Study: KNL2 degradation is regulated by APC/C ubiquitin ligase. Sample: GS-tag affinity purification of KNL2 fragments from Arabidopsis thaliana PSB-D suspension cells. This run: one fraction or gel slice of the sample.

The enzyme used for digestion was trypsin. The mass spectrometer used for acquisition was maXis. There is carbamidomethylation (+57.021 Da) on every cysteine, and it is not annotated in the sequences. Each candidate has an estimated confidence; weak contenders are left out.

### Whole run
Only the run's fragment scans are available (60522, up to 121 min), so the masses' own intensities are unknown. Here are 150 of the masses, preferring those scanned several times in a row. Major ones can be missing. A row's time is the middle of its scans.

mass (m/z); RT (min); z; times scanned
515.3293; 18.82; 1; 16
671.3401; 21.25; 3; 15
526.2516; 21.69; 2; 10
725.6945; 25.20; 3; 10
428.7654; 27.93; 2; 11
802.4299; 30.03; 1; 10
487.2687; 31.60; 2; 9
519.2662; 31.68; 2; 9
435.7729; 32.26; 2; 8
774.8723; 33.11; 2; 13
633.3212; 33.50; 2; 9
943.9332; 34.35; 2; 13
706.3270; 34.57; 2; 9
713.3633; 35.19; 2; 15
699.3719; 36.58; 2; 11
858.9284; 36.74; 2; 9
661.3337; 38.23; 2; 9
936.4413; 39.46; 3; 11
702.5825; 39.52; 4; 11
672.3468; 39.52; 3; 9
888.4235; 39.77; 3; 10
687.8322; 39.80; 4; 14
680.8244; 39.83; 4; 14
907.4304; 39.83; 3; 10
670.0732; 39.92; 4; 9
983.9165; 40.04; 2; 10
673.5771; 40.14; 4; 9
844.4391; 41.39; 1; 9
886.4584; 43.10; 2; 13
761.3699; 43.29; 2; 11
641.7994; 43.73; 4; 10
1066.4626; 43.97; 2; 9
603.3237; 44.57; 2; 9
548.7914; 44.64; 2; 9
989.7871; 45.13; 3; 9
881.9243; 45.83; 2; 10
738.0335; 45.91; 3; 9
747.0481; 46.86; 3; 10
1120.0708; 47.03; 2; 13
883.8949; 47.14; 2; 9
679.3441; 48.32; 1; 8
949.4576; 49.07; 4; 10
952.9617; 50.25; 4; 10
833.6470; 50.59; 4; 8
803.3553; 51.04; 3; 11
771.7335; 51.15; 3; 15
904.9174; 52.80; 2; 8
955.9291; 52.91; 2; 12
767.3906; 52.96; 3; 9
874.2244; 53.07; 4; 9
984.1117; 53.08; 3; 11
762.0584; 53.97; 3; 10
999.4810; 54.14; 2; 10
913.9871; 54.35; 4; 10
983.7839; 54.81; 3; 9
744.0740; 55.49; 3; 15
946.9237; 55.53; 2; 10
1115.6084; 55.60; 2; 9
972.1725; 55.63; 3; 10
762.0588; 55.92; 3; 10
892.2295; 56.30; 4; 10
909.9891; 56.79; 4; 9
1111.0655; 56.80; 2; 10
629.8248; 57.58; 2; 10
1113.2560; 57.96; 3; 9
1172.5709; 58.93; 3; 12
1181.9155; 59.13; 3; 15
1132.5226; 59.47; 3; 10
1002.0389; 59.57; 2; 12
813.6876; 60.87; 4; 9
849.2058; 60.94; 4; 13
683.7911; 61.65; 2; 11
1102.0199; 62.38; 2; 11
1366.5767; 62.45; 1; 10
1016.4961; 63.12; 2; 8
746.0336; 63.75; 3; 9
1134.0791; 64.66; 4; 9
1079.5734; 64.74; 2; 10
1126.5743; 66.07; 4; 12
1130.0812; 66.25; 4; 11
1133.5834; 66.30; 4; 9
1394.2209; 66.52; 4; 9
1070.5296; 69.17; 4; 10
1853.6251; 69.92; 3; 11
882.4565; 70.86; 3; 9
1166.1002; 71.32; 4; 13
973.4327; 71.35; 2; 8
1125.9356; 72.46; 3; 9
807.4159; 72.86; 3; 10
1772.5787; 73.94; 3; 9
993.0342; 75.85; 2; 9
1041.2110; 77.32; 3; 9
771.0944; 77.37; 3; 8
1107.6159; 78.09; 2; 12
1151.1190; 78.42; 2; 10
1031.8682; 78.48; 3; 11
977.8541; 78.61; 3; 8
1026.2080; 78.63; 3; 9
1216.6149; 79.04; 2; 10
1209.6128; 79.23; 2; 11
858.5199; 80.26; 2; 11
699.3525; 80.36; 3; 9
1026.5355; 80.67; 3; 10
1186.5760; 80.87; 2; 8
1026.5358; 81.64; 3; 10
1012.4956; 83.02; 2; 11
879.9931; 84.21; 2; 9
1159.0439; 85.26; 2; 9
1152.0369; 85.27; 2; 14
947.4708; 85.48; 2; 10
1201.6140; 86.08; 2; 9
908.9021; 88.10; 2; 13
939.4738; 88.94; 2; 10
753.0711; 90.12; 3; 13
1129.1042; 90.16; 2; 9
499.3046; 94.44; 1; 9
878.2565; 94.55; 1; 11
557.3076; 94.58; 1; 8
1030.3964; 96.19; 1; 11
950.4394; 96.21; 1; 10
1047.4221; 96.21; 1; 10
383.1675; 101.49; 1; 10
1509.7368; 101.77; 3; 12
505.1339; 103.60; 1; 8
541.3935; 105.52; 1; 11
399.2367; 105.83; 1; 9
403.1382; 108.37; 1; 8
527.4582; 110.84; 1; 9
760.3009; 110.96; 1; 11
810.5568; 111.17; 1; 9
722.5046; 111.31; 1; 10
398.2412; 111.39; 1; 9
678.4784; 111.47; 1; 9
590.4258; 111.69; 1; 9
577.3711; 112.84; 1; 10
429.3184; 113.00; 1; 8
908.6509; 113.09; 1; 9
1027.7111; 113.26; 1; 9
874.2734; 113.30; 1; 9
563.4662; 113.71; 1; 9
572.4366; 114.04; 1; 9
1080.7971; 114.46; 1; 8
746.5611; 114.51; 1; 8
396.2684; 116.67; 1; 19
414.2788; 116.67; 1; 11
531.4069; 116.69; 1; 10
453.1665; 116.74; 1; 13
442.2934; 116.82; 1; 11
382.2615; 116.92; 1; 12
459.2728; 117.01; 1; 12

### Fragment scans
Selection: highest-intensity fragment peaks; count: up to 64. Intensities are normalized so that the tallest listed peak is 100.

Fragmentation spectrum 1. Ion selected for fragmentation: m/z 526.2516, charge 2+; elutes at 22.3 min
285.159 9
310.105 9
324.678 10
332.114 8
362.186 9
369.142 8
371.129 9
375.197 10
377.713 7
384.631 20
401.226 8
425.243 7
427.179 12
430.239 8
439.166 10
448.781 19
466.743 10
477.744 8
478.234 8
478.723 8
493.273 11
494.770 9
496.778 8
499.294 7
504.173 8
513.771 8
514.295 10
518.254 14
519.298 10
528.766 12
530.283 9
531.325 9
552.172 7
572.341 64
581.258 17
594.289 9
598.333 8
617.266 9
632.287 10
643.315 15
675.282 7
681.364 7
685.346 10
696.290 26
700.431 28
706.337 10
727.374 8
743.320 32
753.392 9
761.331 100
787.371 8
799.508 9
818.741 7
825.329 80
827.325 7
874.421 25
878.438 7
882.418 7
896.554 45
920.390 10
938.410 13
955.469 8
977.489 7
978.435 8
Candidate: LLEDSM(+15.99)AEK
Assignment confidence: very strong, 99%
Other possibilities: none
Protein: Chaperone protein ClpC2, chloroplastic (CLPC2, Q9SXJ7) (or a close relative)
Fragment matches:
- 581.258: y5
- 632.287: y6-CH4SO
- 696.290: y6
- 761.331: y7-CH4SO
- 825.329: y7
- 874.421: y8-CH4SO
- 920.390: y8-H2O
- 938.410: y8

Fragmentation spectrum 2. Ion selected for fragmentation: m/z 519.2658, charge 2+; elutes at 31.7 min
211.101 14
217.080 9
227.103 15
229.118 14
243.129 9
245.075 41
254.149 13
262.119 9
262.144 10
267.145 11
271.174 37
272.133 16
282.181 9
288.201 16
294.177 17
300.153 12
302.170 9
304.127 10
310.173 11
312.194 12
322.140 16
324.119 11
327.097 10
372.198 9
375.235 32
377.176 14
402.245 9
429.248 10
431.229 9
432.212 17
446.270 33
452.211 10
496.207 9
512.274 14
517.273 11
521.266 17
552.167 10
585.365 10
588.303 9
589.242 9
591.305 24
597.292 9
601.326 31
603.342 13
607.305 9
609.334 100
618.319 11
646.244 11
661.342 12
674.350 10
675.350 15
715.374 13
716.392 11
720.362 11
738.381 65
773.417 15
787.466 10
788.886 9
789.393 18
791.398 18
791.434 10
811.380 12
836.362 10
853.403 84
Candidate: AIDEYASLR
Assignment confidence: very strong, 99%
Other possibilities: none
Protein: 26S proteasome non-ATPase regulatory subunit 1 homolog A (RPN2A, O48844)
Fragment matches:
- 271.174: y2-NH3
- 288.201: y2
- 300.153: b3
- 304.127: YAS-H2O internal
- 322.140: YAS internal
- 375.235: y3
- 429.248: y4-NH3
- 446.270: y4
- 609.334: y5
- 720.362: y6-H2O
- 738.381: y6
- 836.362: y7-NH3
- 853.403: y7

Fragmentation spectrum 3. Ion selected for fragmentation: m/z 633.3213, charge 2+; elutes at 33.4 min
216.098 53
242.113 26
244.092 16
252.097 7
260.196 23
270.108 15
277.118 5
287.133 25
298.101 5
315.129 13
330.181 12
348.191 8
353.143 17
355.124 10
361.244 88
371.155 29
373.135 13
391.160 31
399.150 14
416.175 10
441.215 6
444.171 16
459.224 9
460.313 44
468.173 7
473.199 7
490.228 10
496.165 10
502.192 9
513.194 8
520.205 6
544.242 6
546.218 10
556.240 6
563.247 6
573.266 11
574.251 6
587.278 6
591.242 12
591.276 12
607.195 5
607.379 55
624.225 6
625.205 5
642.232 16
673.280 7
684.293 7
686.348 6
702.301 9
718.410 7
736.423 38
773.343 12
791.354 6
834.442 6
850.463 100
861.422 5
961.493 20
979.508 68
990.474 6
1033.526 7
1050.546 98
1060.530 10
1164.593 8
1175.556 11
Candidate: TNAENEFVTIK
Assignment confidence: very strong, 99%
Other possibilities: none
Protein: Keratin, type II cytoskeletal 1 (KRT1, P04264, Homo sapiens) (or a close relative), a common contaminant
Fragment matches:
- 216.098: b2
- 244.092: EN internal
- 260.196: y2
- 270.108: b3-NH3
- 277.118: EF internal
- 287.133: b3
- 315.129: NAE internal
- 330.181: FVT-H2O internal
- 348.191: FVT internal
- 355.124: ENE-H2O internal
- 361.244: y3
- 373.135: ENE internal
- 391.160: NEF internal
- 399.150: b4-NH3
- 416.175: b4
- 444.171: AENE internal
- 460.313: y4
- 490.228: NEFV internal
- 513.194: b5-NH3
- 520.205: ENEF internal
- 607.379: y5
- 642.232: b6-NH3
- 718.410: y6-H2O
- 736.423: y6
- 850.463: y7
- 961.493: y8-H2O
- 979.508: y8
- 1033.526: y9-NH3
- 1050.546: y9
- 1164.593: y10

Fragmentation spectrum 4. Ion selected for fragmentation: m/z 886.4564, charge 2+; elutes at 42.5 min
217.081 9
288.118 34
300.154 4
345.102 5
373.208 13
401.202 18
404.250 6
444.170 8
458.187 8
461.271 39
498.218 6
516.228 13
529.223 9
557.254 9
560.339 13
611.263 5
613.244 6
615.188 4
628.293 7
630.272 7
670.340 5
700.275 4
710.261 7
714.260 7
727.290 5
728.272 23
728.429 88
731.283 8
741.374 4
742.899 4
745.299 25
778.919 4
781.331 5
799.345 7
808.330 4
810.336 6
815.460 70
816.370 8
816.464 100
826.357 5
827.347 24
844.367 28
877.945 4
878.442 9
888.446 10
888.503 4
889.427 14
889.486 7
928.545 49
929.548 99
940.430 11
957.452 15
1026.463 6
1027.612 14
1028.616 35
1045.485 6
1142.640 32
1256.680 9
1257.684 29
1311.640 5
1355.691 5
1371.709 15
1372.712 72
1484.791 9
Candidate: SEAIDNDVISPAVGSGIK
Assignment confidence: very strong, 99%
Other possibilities: none
Protein: Kinetochore-associated protein KNL-2 homolog (KNL2, F4KCE9)
Fragment matches:
- 217.081: b2
- 288.118: b3
- 300.154: AID internal
- 345.102: DND internal
- 373.208: a4
- 401.202: b4
- 404.250: y4
- 444.170: DNDV internal
- 458.187: IDND internal
- 461.271: y5
- 498.218: b5-H2O
- 516.228: b5
- 560.339: y6
- 613.244: b6-NH3
- 630.272: b6
- 727.290: b7-H2O
- 728.272: b7-NH3
- 728.429: y8
- 742.899: y15²⁺
- 745.299: b7
- 815.460: y9
- 816.370: a8
- 826.357: b8-H2O
- 827.347: b8-NH3
- 844.367: b8
- 877.945: prec-NH3²⁺
- 878.442: prec-NH3²⁺ M+1
- 928.545: y10
- 940.430: b9-NH3
- 957.452: b9
- 1026.463: b10-H2O
- 1027.612: y11
- 1142.640: y12
- 1256.680: y13
- 1311.640: b13
- 1371.709: y14
- 1484.791: y15

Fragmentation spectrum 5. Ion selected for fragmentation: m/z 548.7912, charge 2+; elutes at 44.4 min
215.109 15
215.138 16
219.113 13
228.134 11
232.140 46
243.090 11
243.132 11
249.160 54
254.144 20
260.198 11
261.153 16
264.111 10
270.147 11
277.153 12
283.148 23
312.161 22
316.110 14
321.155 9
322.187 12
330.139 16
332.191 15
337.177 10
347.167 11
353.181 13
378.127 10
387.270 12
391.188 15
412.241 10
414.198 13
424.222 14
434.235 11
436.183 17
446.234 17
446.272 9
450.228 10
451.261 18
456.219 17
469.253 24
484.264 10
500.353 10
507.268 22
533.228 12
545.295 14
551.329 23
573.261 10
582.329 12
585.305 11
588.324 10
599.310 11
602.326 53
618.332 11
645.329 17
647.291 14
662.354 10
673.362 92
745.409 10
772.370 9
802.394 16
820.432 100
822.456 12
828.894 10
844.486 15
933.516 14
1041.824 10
Candidate: YLFAGVVDGR
Assignment confidence: very strong, 99%
Other possibilities: none
Protein: 5-methyltetrahydropteroyltriglutamate--homocysteine methyltransferase 1 (MS1, O50008) (or a close relative)
Fragment matches:
- 228.134: AGV internal
- 232.140: y2
- 249.160: a2
- 277.153: b2
- 330.139: y3-NH3
- 347.167: y3
- 424.222: b3
- 446.234: y4
- 545.295: y5
- 585.305: y6-NH3
- 602.326: y6
- 673.362: y7
- 820.432: y8
- 933.516: y9

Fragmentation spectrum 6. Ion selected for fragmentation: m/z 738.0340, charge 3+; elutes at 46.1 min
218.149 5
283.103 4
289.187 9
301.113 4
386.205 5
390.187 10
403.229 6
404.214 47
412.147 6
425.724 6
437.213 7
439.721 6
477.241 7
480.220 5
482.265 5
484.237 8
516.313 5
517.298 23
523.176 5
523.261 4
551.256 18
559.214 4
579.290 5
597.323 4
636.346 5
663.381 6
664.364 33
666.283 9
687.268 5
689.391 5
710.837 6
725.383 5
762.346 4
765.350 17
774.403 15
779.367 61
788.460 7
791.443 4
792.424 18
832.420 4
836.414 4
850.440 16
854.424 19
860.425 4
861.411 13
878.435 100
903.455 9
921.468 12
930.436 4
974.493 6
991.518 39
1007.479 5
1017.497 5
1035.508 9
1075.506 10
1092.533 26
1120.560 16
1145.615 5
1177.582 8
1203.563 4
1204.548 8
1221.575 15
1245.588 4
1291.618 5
Candidate: SKELTTEIDNNIEQISSYK
Assignment confidence: strong, 90%
Other possibilities: none
Protein: Keratin, type I cytoskeletal 10 (KRT10, P13645, Homo sapiens) (or a close relative), a common contaminant
Fragment matches:
- 484.237: y4
- 597.323: y5
- 725.383: y6
- 836.414: y7-H2O
- 854.424: y7
- 1017.497: b9
- 1177.582: y10-H2O
- 1245.588: b11
Likely interfering peptide: LGEHNIDVLEGNEQFINAAK [z=3] - y2 218.149, y3 289.187, y4 403.229, b4 437.213, y5 516.313, b5 551.256, y6 663.381, b7 779.367, y7 791.443, b8 878.435, b9 991.518, b10 1120.560, b12 1291.618

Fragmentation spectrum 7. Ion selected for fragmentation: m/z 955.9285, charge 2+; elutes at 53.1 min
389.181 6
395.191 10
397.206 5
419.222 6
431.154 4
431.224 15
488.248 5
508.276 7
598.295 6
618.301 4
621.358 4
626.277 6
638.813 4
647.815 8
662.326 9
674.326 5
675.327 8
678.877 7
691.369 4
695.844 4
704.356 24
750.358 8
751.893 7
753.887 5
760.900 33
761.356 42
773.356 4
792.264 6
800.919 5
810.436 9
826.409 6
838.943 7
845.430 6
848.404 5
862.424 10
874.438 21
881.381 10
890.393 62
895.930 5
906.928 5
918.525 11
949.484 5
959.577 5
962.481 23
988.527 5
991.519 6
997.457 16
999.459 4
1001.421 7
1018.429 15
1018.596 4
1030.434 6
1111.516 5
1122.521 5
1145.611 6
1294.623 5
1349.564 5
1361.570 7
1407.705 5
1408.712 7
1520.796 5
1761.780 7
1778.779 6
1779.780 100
Candidate: GYPISDHGSFTGTDVSDR
Assignment confidence: weak, 60%
Other possibilities: none
Protein: Flowering time control protein FCA (FCA, O04425), if the peptide is right
Fragment matches:
- 431.224: b4
- 997.457: y9

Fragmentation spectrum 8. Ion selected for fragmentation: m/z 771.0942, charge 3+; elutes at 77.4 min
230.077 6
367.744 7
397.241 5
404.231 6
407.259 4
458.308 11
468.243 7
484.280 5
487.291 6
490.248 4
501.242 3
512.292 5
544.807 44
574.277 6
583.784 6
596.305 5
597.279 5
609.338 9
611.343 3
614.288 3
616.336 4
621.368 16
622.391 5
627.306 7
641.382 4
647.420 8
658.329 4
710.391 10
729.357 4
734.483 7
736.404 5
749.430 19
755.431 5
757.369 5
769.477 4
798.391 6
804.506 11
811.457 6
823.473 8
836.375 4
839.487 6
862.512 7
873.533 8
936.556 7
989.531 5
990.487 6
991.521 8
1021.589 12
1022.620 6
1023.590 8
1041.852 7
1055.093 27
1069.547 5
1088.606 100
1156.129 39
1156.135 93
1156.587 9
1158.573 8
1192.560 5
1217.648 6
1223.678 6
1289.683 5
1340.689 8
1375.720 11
Candidate: MAPPLVTLLSAEPEIQYVALR
Assignment confidence: very strong, 99%
Other possibilities: none
Protein: Beta-adaptin-like protein B (BETAB-AD, Q9SUS3) (or a close relative)
Fragment matches:
- 458.308: y4
- 468.243: PEIQ internal
- 544.807: y9²⁺
- 609.338: b6
- 621.368: y5
- 710.391: b7
- 749.430: y6
- 823.473: b8
- 862.512: y7
- 936.556: b9
- 1023.590: b10
- 1055.093: y19²⁺
- 1088.606: y9
- 1156.135: prec²⁺
- 1217.648: y10
- 1223.678: b12
- 1375.720: y12

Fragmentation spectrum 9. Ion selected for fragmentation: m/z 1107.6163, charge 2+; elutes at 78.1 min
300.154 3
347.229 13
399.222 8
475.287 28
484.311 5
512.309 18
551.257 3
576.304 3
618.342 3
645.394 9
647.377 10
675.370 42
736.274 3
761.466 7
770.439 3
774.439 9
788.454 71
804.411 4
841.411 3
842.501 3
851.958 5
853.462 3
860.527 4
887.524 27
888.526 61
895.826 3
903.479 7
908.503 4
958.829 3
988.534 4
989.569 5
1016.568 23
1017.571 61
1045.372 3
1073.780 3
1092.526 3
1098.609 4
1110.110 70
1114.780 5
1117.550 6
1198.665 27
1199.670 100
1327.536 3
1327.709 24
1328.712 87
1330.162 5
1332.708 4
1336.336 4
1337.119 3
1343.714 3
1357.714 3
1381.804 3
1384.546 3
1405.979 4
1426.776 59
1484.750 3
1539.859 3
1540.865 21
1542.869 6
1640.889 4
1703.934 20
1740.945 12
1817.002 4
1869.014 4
Candidate: GLEVLYLVEPIDEVAVQSLK
Assignment confidence: very strong, 98%
Other possibilities: none
Protein: Heat shock protein 90-6, mitochondrial (HSP90-6, F4JFN3)
Fragment matches:
- 300.154: b3
- 347.229: y3
- 399.222: b4
- 475.287: y4
- 484.311: a5
- 512.309: b5
- 645.394: y6
- 647.377: a6
- 675.370: b6
- 770.439: y14²⁺
- 788.454: b7
- 851.958: y15²⁺
- 887.524: b8
- 908.503: y16²⁺
- 988.534: y9
- 1016.568: b9
- 1098.609: prec-H2O²⁺
- 1198.665: y11
- 1327.709: y12
- 1426.776: y13
- 1539.859: y14
- 1640.889: b15

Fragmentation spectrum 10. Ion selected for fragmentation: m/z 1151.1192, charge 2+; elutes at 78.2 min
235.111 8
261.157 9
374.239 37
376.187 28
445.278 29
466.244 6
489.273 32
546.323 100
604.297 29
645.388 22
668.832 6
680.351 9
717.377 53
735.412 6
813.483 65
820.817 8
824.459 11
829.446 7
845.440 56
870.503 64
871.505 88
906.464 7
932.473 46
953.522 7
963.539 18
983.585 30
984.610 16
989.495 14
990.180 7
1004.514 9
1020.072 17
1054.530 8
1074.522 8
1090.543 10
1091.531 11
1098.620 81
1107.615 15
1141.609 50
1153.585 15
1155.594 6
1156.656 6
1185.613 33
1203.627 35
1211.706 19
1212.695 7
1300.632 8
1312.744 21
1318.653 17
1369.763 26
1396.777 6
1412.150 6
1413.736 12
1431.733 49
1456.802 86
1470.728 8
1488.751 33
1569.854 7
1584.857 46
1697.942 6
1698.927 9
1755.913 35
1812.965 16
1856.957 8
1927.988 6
Candidate: DFLLDLQSGTLDLGPAVTALNK
Assignment confidence: very strong, 99%
Other possibilities: none
Protein: Serrate RNA effector molecule (SE, Q9ZVD0)
Fragment matches:
- 235.111: a2
- 261.157: y2
- 374.239: y3
- 376.187: b3
- 445.278: y4
- 489.273: b4
- 546.323: y5
- 604.297: b5
- 645.388: y6
- 717.377: b6
- 813.483: y8
- 845.440: b7
- 870.503: y9
- 932.473: b8
- 963.539: y19²⁺
- 983.585: y10
- 989.495: b9
- 1020.072: y20²⁺
- 1090.543: b10
- 1098.620: y11
- 1185.613: b11-H2O
- 1203.627: b11
- 1211.706: y12
- 1300.632: b12-H2O
- 1312.744: y13
- 1318.653: b12
- 1369.763: y14
- 1413.736: b13-H2O
- 1431.733: b13
- 1456.802: y15
- 1470.728: b14-H2O
- 1488.751: b14
- 1584.857: y16
- 1697.942: y17
- 1755.913: b17
- 1812.965: y18
- 1856.957: b18
- 1927.988: b19

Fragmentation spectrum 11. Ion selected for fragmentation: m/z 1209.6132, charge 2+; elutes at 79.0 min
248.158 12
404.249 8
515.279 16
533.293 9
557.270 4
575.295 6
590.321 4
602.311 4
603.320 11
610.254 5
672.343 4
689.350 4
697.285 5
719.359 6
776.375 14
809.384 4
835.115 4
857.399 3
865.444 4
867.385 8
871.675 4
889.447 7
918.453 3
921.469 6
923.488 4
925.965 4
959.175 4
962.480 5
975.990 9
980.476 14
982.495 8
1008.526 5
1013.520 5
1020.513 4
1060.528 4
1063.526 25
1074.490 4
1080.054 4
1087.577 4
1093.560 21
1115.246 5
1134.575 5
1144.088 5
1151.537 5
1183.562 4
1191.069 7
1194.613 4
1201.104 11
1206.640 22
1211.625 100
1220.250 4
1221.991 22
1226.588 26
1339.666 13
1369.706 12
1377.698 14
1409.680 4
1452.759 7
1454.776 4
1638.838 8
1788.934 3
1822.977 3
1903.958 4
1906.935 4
Candidate: YAM(+15.99)DLSGLLLLYSSLGDAEGVSK
Assignment confidence: strong, 90%
Other possibilities: none
Protein: Coatomer subunit beta'-3 (At3g15980, Q8L828)
Fragment matches:
- 610.254: b5
- 697.285: b6
- 867.385: b8
- 962.480: y10
- 980.476: b9
- 1093.560: b10
- 1201.104: prec-NH3²⁺
- 1206.640: b11
- 1369.706: b12
- 1638.838: b15-H2O

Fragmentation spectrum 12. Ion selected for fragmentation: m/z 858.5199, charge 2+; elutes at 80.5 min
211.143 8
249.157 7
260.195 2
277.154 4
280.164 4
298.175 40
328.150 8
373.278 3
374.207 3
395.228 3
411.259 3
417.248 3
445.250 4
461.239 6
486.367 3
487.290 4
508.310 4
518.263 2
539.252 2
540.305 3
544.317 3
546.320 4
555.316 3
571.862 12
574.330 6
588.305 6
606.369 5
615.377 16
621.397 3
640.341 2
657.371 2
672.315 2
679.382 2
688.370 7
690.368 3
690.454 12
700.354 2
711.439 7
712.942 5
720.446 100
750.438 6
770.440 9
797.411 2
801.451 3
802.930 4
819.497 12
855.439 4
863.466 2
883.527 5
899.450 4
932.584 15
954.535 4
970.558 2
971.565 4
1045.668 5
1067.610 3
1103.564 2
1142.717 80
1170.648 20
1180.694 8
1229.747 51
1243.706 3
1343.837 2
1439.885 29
Candidate: YIPLSPILEGFIILK
Assignment confidence: very strong, 99%
Other possibilities: none
Protein: 26S proteasome non-ATPase regulatory subunit 2 homolog A (RPN1A, Q9SIV2)
Fragment matches:
- 211.143: IP internal
- 249.157: a2
- 260.195: y2
- 277.154: b2
- 280.164: PLS-H2O internal
- 298.175: PLS internal
- 373.278: y3
- 374.207: b3
- 395.228: PLSP internal
- 411.259: IPLS internal
- 486.367: y4
- 487.290: b4
- 508.310: PLSPI internal
- 571.862: y10²⁺
- 606.369: y11-H2O²⁺
- 615.377: y11²⁺
- 621.397: PLSPIL internal
- 690.454: y6
- 711.439: y13-H2O²⁺
- 720.446: y13²⁺
- 819.497: y7
- 932.584: y8
- 1045.668: y9
- 1142.717: y10
- 1229.747: y11
- 1439.885: y13

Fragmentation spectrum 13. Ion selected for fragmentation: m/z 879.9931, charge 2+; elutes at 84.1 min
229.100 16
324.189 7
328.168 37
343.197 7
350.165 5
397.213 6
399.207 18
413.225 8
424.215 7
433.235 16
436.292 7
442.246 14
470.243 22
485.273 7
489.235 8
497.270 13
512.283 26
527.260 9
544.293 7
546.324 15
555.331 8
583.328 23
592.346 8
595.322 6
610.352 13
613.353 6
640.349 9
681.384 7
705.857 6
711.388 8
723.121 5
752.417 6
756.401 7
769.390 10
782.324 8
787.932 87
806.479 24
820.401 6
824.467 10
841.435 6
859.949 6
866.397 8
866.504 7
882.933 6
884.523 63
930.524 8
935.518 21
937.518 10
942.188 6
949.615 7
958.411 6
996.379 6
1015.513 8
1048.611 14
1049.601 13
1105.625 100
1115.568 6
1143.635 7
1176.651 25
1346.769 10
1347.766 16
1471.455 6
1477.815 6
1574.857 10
Candidate: LAPMVAAGLEFLLNATK
Assignment confidence: very strong, 99%
Other possibilities: none
Protein: Importin N-terminal domain-containing protein (AN1_LOCUS12188, A0A654F5A9)
Fragment matches:
- 229.100: PM internal
- 328.168: PMV internal
- 399.207: APMV internal
- 413.225: b4
- 433.235: y4
- 470.243: PMVAA internal
- 512.283: b5
- 527.260: PMVAAG internal
- 546.324: y5
- 555.331: a6
- 583.328: b6
- 711.388: b8
- 787.932: y15²⁺
- 806.479: y7
- 824.467: b9
- 935.518: y8
- 1048.611: y9
- 1105.625: y10
- 1176.651: y11
- 1346.769: y13
- 1477.815: y14
- 1574.857: y15

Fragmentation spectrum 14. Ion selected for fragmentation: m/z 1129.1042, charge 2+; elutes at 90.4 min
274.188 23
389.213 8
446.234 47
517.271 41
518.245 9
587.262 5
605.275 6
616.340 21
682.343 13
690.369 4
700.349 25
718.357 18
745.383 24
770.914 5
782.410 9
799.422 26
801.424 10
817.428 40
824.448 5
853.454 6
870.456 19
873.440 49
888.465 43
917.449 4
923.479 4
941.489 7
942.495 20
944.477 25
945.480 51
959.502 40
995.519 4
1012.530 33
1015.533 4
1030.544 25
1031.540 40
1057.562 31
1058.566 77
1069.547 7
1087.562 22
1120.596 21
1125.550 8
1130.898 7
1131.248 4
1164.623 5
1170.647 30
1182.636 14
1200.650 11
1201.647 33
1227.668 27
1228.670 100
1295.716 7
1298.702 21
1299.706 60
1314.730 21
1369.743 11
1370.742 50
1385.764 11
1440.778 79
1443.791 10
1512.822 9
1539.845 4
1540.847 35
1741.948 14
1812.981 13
Candidate: STLTDSLVAAAGIIAQEVAGDVR
Assignment confidence: very strong, 99%
Other possibilities: none
Protein: Elongation factor 2 (LOS1, Q9ASR1)
Fragment matches:
- 274.188: y2
- 389.213: y3
- 446.234: y4
- 517.271: y5
- 518.245: b5
- 587.262: b6-H2O
- 605.275: b6
- 616.340: y6
- 690.369: a7
- 700.349: b7-H2O
- 718.357: b7
- 745.383: y7
- 799.422: b8-H2O
- 817.428: b8
- 870.456: b9-H2O
- 873.440: y8
- 888.465: b9
- 941.489: b10-H2O
- 944.477: y9
- 959.502: b10
- 1012.530: b11-H2O
- 1030.544: b11
- 1057.562: y10
- 1069.547: b12-H2O
- 1087.562: b12
- 1120.596: prec-NH3²⁺
- 1170.647: y11
- 1182.636: b13-H2O
- 1200.650: b13
- 1227.668: y12
- 1295.716: b14-H2O
- 1298.702: y13
- 1369.743: y14
- 1440.778: y15
- 1512.822: b16
- 1539.845: y16

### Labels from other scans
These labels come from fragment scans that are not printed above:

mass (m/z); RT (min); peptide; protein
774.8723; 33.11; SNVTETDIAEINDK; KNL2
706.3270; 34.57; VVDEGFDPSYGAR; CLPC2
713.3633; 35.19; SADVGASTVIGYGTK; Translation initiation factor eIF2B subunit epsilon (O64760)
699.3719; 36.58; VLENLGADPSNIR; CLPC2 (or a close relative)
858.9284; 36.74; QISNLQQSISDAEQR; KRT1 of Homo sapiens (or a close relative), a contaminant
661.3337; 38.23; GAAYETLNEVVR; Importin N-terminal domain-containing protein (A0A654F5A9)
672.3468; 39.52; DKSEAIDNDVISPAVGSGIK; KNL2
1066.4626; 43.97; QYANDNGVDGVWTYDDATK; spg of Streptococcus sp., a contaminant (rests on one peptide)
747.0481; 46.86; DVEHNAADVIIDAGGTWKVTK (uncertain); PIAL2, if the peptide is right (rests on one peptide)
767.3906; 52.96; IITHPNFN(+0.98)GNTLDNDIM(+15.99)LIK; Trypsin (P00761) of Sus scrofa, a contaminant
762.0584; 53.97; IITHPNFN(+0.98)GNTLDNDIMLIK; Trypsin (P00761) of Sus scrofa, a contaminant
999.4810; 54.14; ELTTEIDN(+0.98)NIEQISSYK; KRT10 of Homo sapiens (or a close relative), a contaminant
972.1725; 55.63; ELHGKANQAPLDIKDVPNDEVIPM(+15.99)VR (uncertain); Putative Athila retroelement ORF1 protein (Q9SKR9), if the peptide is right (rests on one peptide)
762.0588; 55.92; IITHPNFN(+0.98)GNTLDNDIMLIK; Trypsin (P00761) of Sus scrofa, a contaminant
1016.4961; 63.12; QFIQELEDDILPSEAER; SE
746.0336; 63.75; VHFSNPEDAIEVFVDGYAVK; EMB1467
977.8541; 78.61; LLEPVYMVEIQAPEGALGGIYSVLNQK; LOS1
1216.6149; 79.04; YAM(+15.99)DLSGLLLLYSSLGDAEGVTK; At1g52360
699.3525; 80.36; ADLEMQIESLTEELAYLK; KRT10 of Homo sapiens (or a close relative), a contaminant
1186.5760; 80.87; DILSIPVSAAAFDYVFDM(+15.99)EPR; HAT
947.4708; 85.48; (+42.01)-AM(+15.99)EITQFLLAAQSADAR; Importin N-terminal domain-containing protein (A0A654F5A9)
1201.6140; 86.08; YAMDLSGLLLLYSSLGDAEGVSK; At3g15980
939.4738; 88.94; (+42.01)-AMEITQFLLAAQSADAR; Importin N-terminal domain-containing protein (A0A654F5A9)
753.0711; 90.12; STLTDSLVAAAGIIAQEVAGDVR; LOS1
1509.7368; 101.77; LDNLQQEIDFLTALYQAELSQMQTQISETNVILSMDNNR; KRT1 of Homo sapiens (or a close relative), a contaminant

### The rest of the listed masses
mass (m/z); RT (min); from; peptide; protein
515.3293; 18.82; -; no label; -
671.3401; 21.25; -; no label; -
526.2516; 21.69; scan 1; LLEDSM(+15.99)AEK; CLPC2 (or a close relative)
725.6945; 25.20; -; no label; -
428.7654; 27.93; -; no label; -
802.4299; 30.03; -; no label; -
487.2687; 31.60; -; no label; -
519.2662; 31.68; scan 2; AIDEYASLR; RPN2A
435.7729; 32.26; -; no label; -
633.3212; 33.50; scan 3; TNAENEFVTIK; KRT1 of Homo sapiens (or a close relative), a contaminant
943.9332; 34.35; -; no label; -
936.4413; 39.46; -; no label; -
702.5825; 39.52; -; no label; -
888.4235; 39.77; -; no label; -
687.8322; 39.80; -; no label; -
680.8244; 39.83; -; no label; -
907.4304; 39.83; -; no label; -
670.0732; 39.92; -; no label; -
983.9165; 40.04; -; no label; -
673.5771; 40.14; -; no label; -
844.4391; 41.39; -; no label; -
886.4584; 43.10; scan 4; SEAIDNDVISPAVGSGIK; KNL2
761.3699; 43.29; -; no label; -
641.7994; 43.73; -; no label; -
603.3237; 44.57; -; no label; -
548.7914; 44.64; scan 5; YLFAGVVDGR; MS1 (or a close relative)
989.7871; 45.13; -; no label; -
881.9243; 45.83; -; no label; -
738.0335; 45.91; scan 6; SKELTTEIDNNIEQISSYK; KRT10 of Homo sapiens (or a close relative), a contaminant
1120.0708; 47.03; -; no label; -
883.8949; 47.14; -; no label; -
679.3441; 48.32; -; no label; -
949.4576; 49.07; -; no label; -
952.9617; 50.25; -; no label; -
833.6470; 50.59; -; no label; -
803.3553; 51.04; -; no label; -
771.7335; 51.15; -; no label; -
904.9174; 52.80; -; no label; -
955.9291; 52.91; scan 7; GYPISDHGSFTGTDVSDR (uncertain); FCA, if the peptide is right
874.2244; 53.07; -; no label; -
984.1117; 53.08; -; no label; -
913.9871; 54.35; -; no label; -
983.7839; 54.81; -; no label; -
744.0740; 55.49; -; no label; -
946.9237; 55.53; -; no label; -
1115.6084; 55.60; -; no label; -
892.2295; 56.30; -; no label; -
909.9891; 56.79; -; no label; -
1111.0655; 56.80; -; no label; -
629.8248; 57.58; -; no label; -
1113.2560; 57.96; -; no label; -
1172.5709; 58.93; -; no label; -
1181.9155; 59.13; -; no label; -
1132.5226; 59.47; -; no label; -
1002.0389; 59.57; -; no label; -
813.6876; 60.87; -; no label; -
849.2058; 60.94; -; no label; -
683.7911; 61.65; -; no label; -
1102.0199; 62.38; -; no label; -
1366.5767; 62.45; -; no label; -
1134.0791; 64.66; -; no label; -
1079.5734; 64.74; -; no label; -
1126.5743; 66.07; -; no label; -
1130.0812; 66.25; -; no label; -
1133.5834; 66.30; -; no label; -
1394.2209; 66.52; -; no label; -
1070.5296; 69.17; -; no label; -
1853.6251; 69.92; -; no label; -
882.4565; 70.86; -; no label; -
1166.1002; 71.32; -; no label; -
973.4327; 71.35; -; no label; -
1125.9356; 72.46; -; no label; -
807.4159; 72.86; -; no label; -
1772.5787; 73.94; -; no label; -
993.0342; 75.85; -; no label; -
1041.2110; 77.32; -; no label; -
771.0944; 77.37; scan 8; MAPPLVTLLSAEPEIQYVALR; BETAB-AD (or a close relative)
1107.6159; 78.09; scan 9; GLEVLYLVEPIDEVAVQSLK; HSP90-6
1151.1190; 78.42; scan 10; DFLLDLQSGTLDLGPAVTALNK; SE
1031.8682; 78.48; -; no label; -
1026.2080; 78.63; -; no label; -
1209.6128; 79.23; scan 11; YAM(+15.99)DLSGLLLLYSSLGDAEGVSK; At3g15980
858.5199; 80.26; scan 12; YIPLSPILEGFIILK; RPN1A
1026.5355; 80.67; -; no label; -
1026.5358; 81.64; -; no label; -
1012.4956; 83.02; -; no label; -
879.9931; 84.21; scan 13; LAPMVAAGLEFLLNATK; Importin N-terminal domain-containing protein (A0A654F5A9)
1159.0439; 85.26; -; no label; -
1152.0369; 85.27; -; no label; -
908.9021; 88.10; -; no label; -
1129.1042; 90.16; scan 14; STLTDSLVAAAGIIAQEVAGDVR; LOS1
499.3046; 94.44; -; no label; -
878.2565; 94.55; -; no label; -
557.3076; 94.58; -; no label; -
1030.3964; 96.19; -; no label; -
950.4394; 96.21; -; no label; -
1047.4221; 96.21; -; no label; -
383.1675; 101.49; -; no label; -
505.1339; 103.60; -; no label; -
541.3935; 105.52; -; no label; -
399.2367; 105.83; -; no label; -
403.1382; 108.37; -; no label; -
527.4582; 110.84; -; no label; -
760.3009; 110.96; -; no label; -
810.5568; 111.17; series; probably a PEG-type polymer or detergent, one of a series with steps of C2H4O; -
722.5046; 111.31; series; probably a PEG-type polymer or detergent, one of a series with steps of C2H4O; -
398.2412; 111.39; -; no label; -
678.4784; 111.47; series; probably a PEG-type polymer or detergent, one of a series with steps of C2H4O; -
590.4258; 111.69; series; probably a PEG-type polymer or detergent, one of a series with steps of C2H4O; -
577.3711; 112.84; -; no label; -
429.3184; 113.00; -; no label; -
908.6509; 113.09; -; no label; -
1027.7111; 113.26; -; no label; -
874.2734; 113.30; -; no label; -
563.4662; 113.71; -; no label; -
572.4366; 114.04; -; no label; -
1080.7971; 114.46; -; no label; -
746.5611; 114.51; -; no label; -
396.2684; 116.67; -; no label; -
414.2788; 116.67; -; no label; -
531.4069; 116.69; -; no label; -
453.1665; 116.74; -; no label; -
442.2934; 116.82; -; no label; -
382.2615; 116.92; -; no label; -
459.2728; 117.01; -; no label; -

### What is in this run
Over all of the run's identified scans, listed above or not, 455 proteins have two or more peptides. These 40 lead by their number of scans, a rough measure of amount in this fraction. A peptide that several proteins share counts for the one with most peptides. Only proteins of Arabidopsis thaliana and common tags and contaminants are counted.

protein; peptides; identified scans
Trypsin (P00761, Sus scrofa), a common contaminant; 24; 536
Chaperone protein ClpC2, chloroplastic (CLPC2, Q9SXJ7); 48; 268
Elongation factor 2 (LOS1, Q9ASR1); 43; 232
26S proteasome non-ATPase regulatory subunit 2 homolog A (RPN1A, Q9SIV2); 39; 193
Phospholipase D alpha 1 (PLDALPHA1, Q38882); 37; 179
Heat shock protein 90-5, chloroplastic (HSP90-5, Q9SIF2); 40; 174
Keratin, type II cytoskeletal 1 (KRT1, P04264, Homo sapiens), a common contaminant; 22; 162
Kinetochore-associated protein KNL-2 homolog (KNL2, F4KCE9); 22; 153
Beta-galactosidase (lacZ, P00722, Escherichia coli); 6; 151
Keratin, type I cytoskeletal 10 (KRT10, P13645, Homo sapiens), a common contaminant; 28; 148
Heat shock protein 90-2 (HSP90-2, P55737); 33; 146
Serrate RNA effector molecule (SE, Q9ZVD0); 29; 136
Heat shock protein 90-6, mitochondrial (HSP90-6, F4JFN3); 27; 118
Keratin, type I cytoskeletal 9 (KRT9, P35527, Homo sapiens), a common contaminant; 20; 106
Coatomer subunit gamma (At4g34450, Q0WW26); 31; 105
Lon protease homolog 1, mitochondrial (LON1, P93655); 29; 91
Keratin, type II cytoskeletal 2 epidermal (KRT2, P35908, Homo sapiens), a common contaminant; 21; 87
Coatomer subunit beta'-2 (At1g52360, Q9C827); 29; 84
Importin N-terminal domain-containing protein (AN1_LOCUS12188, A0A654F5A9); 17; 83
Transportin-1 (TRN1, Q8H0U4); 23; 82
Eukaryotic translation initiation factor 3 subunit B (TIF3B1, Q9C5Z1); 27; 81
DEAD-box ATP-dependent RNA helicase 21 (RH21, P93008); 23; 81
Beta-adaptin-like protein B (BETAB-AD, Q9SUS3); 22; 79
Clathrin heavy chain 1 (CHC1, Q0WNJ6); 32; 77
Exportin-2 (CAS, Q9ZPY7); 29; 71
Protein transport protein SEC31 homolog B (SEC31B, Q8L611); 23; 69
Heat shock 70 kDa protein 7, chloroplastic (HSP70-7, Q9LTX9); 19; 63
Importin subunit beta-1 (KPNB1, Q9FJD4); 14; 58
Heat shock 70 kDa protein 14 (HSP70-14, Q9S7C0); 25; 57
Exocyst complex component SEC10b (SEC10b, X5JB51); 22; 56
26S proteasome non-ATPase regulatory subunit 2 homolog B (RPN1B, Q6XJG8); 17; 56
Coatomer subunit beta-1 (At4g31480, Q9SV21); 19; 55
AT5g35440/MOK9_2 (NOT10, Q93ZI7); 14; 51
Alpha-amylase 3, chloroplastic (AMY3, Q94A41); 22; 49
Vacuolar protein sorting-associated protein 53 A (VPS53, Q0WQF4); 19; 49
AP-1 complex subunit gamma-1 (GAMMA-ADR, Q84K16); 18; 49
Cullin-1 (CUL1, Q94AH6); 16; 49
ATPase 2, plasma membrane-type (AHA2, P19456); 20; 47
NADH dehydrogenase [ubiquinone] iron-sulfur protein 1, mitochondrial (EMB1467, Q9FGI6); 15; 47
Eukaryotic translation initiation factor 3 subunit C (TIF3C1, O49160); 17; 45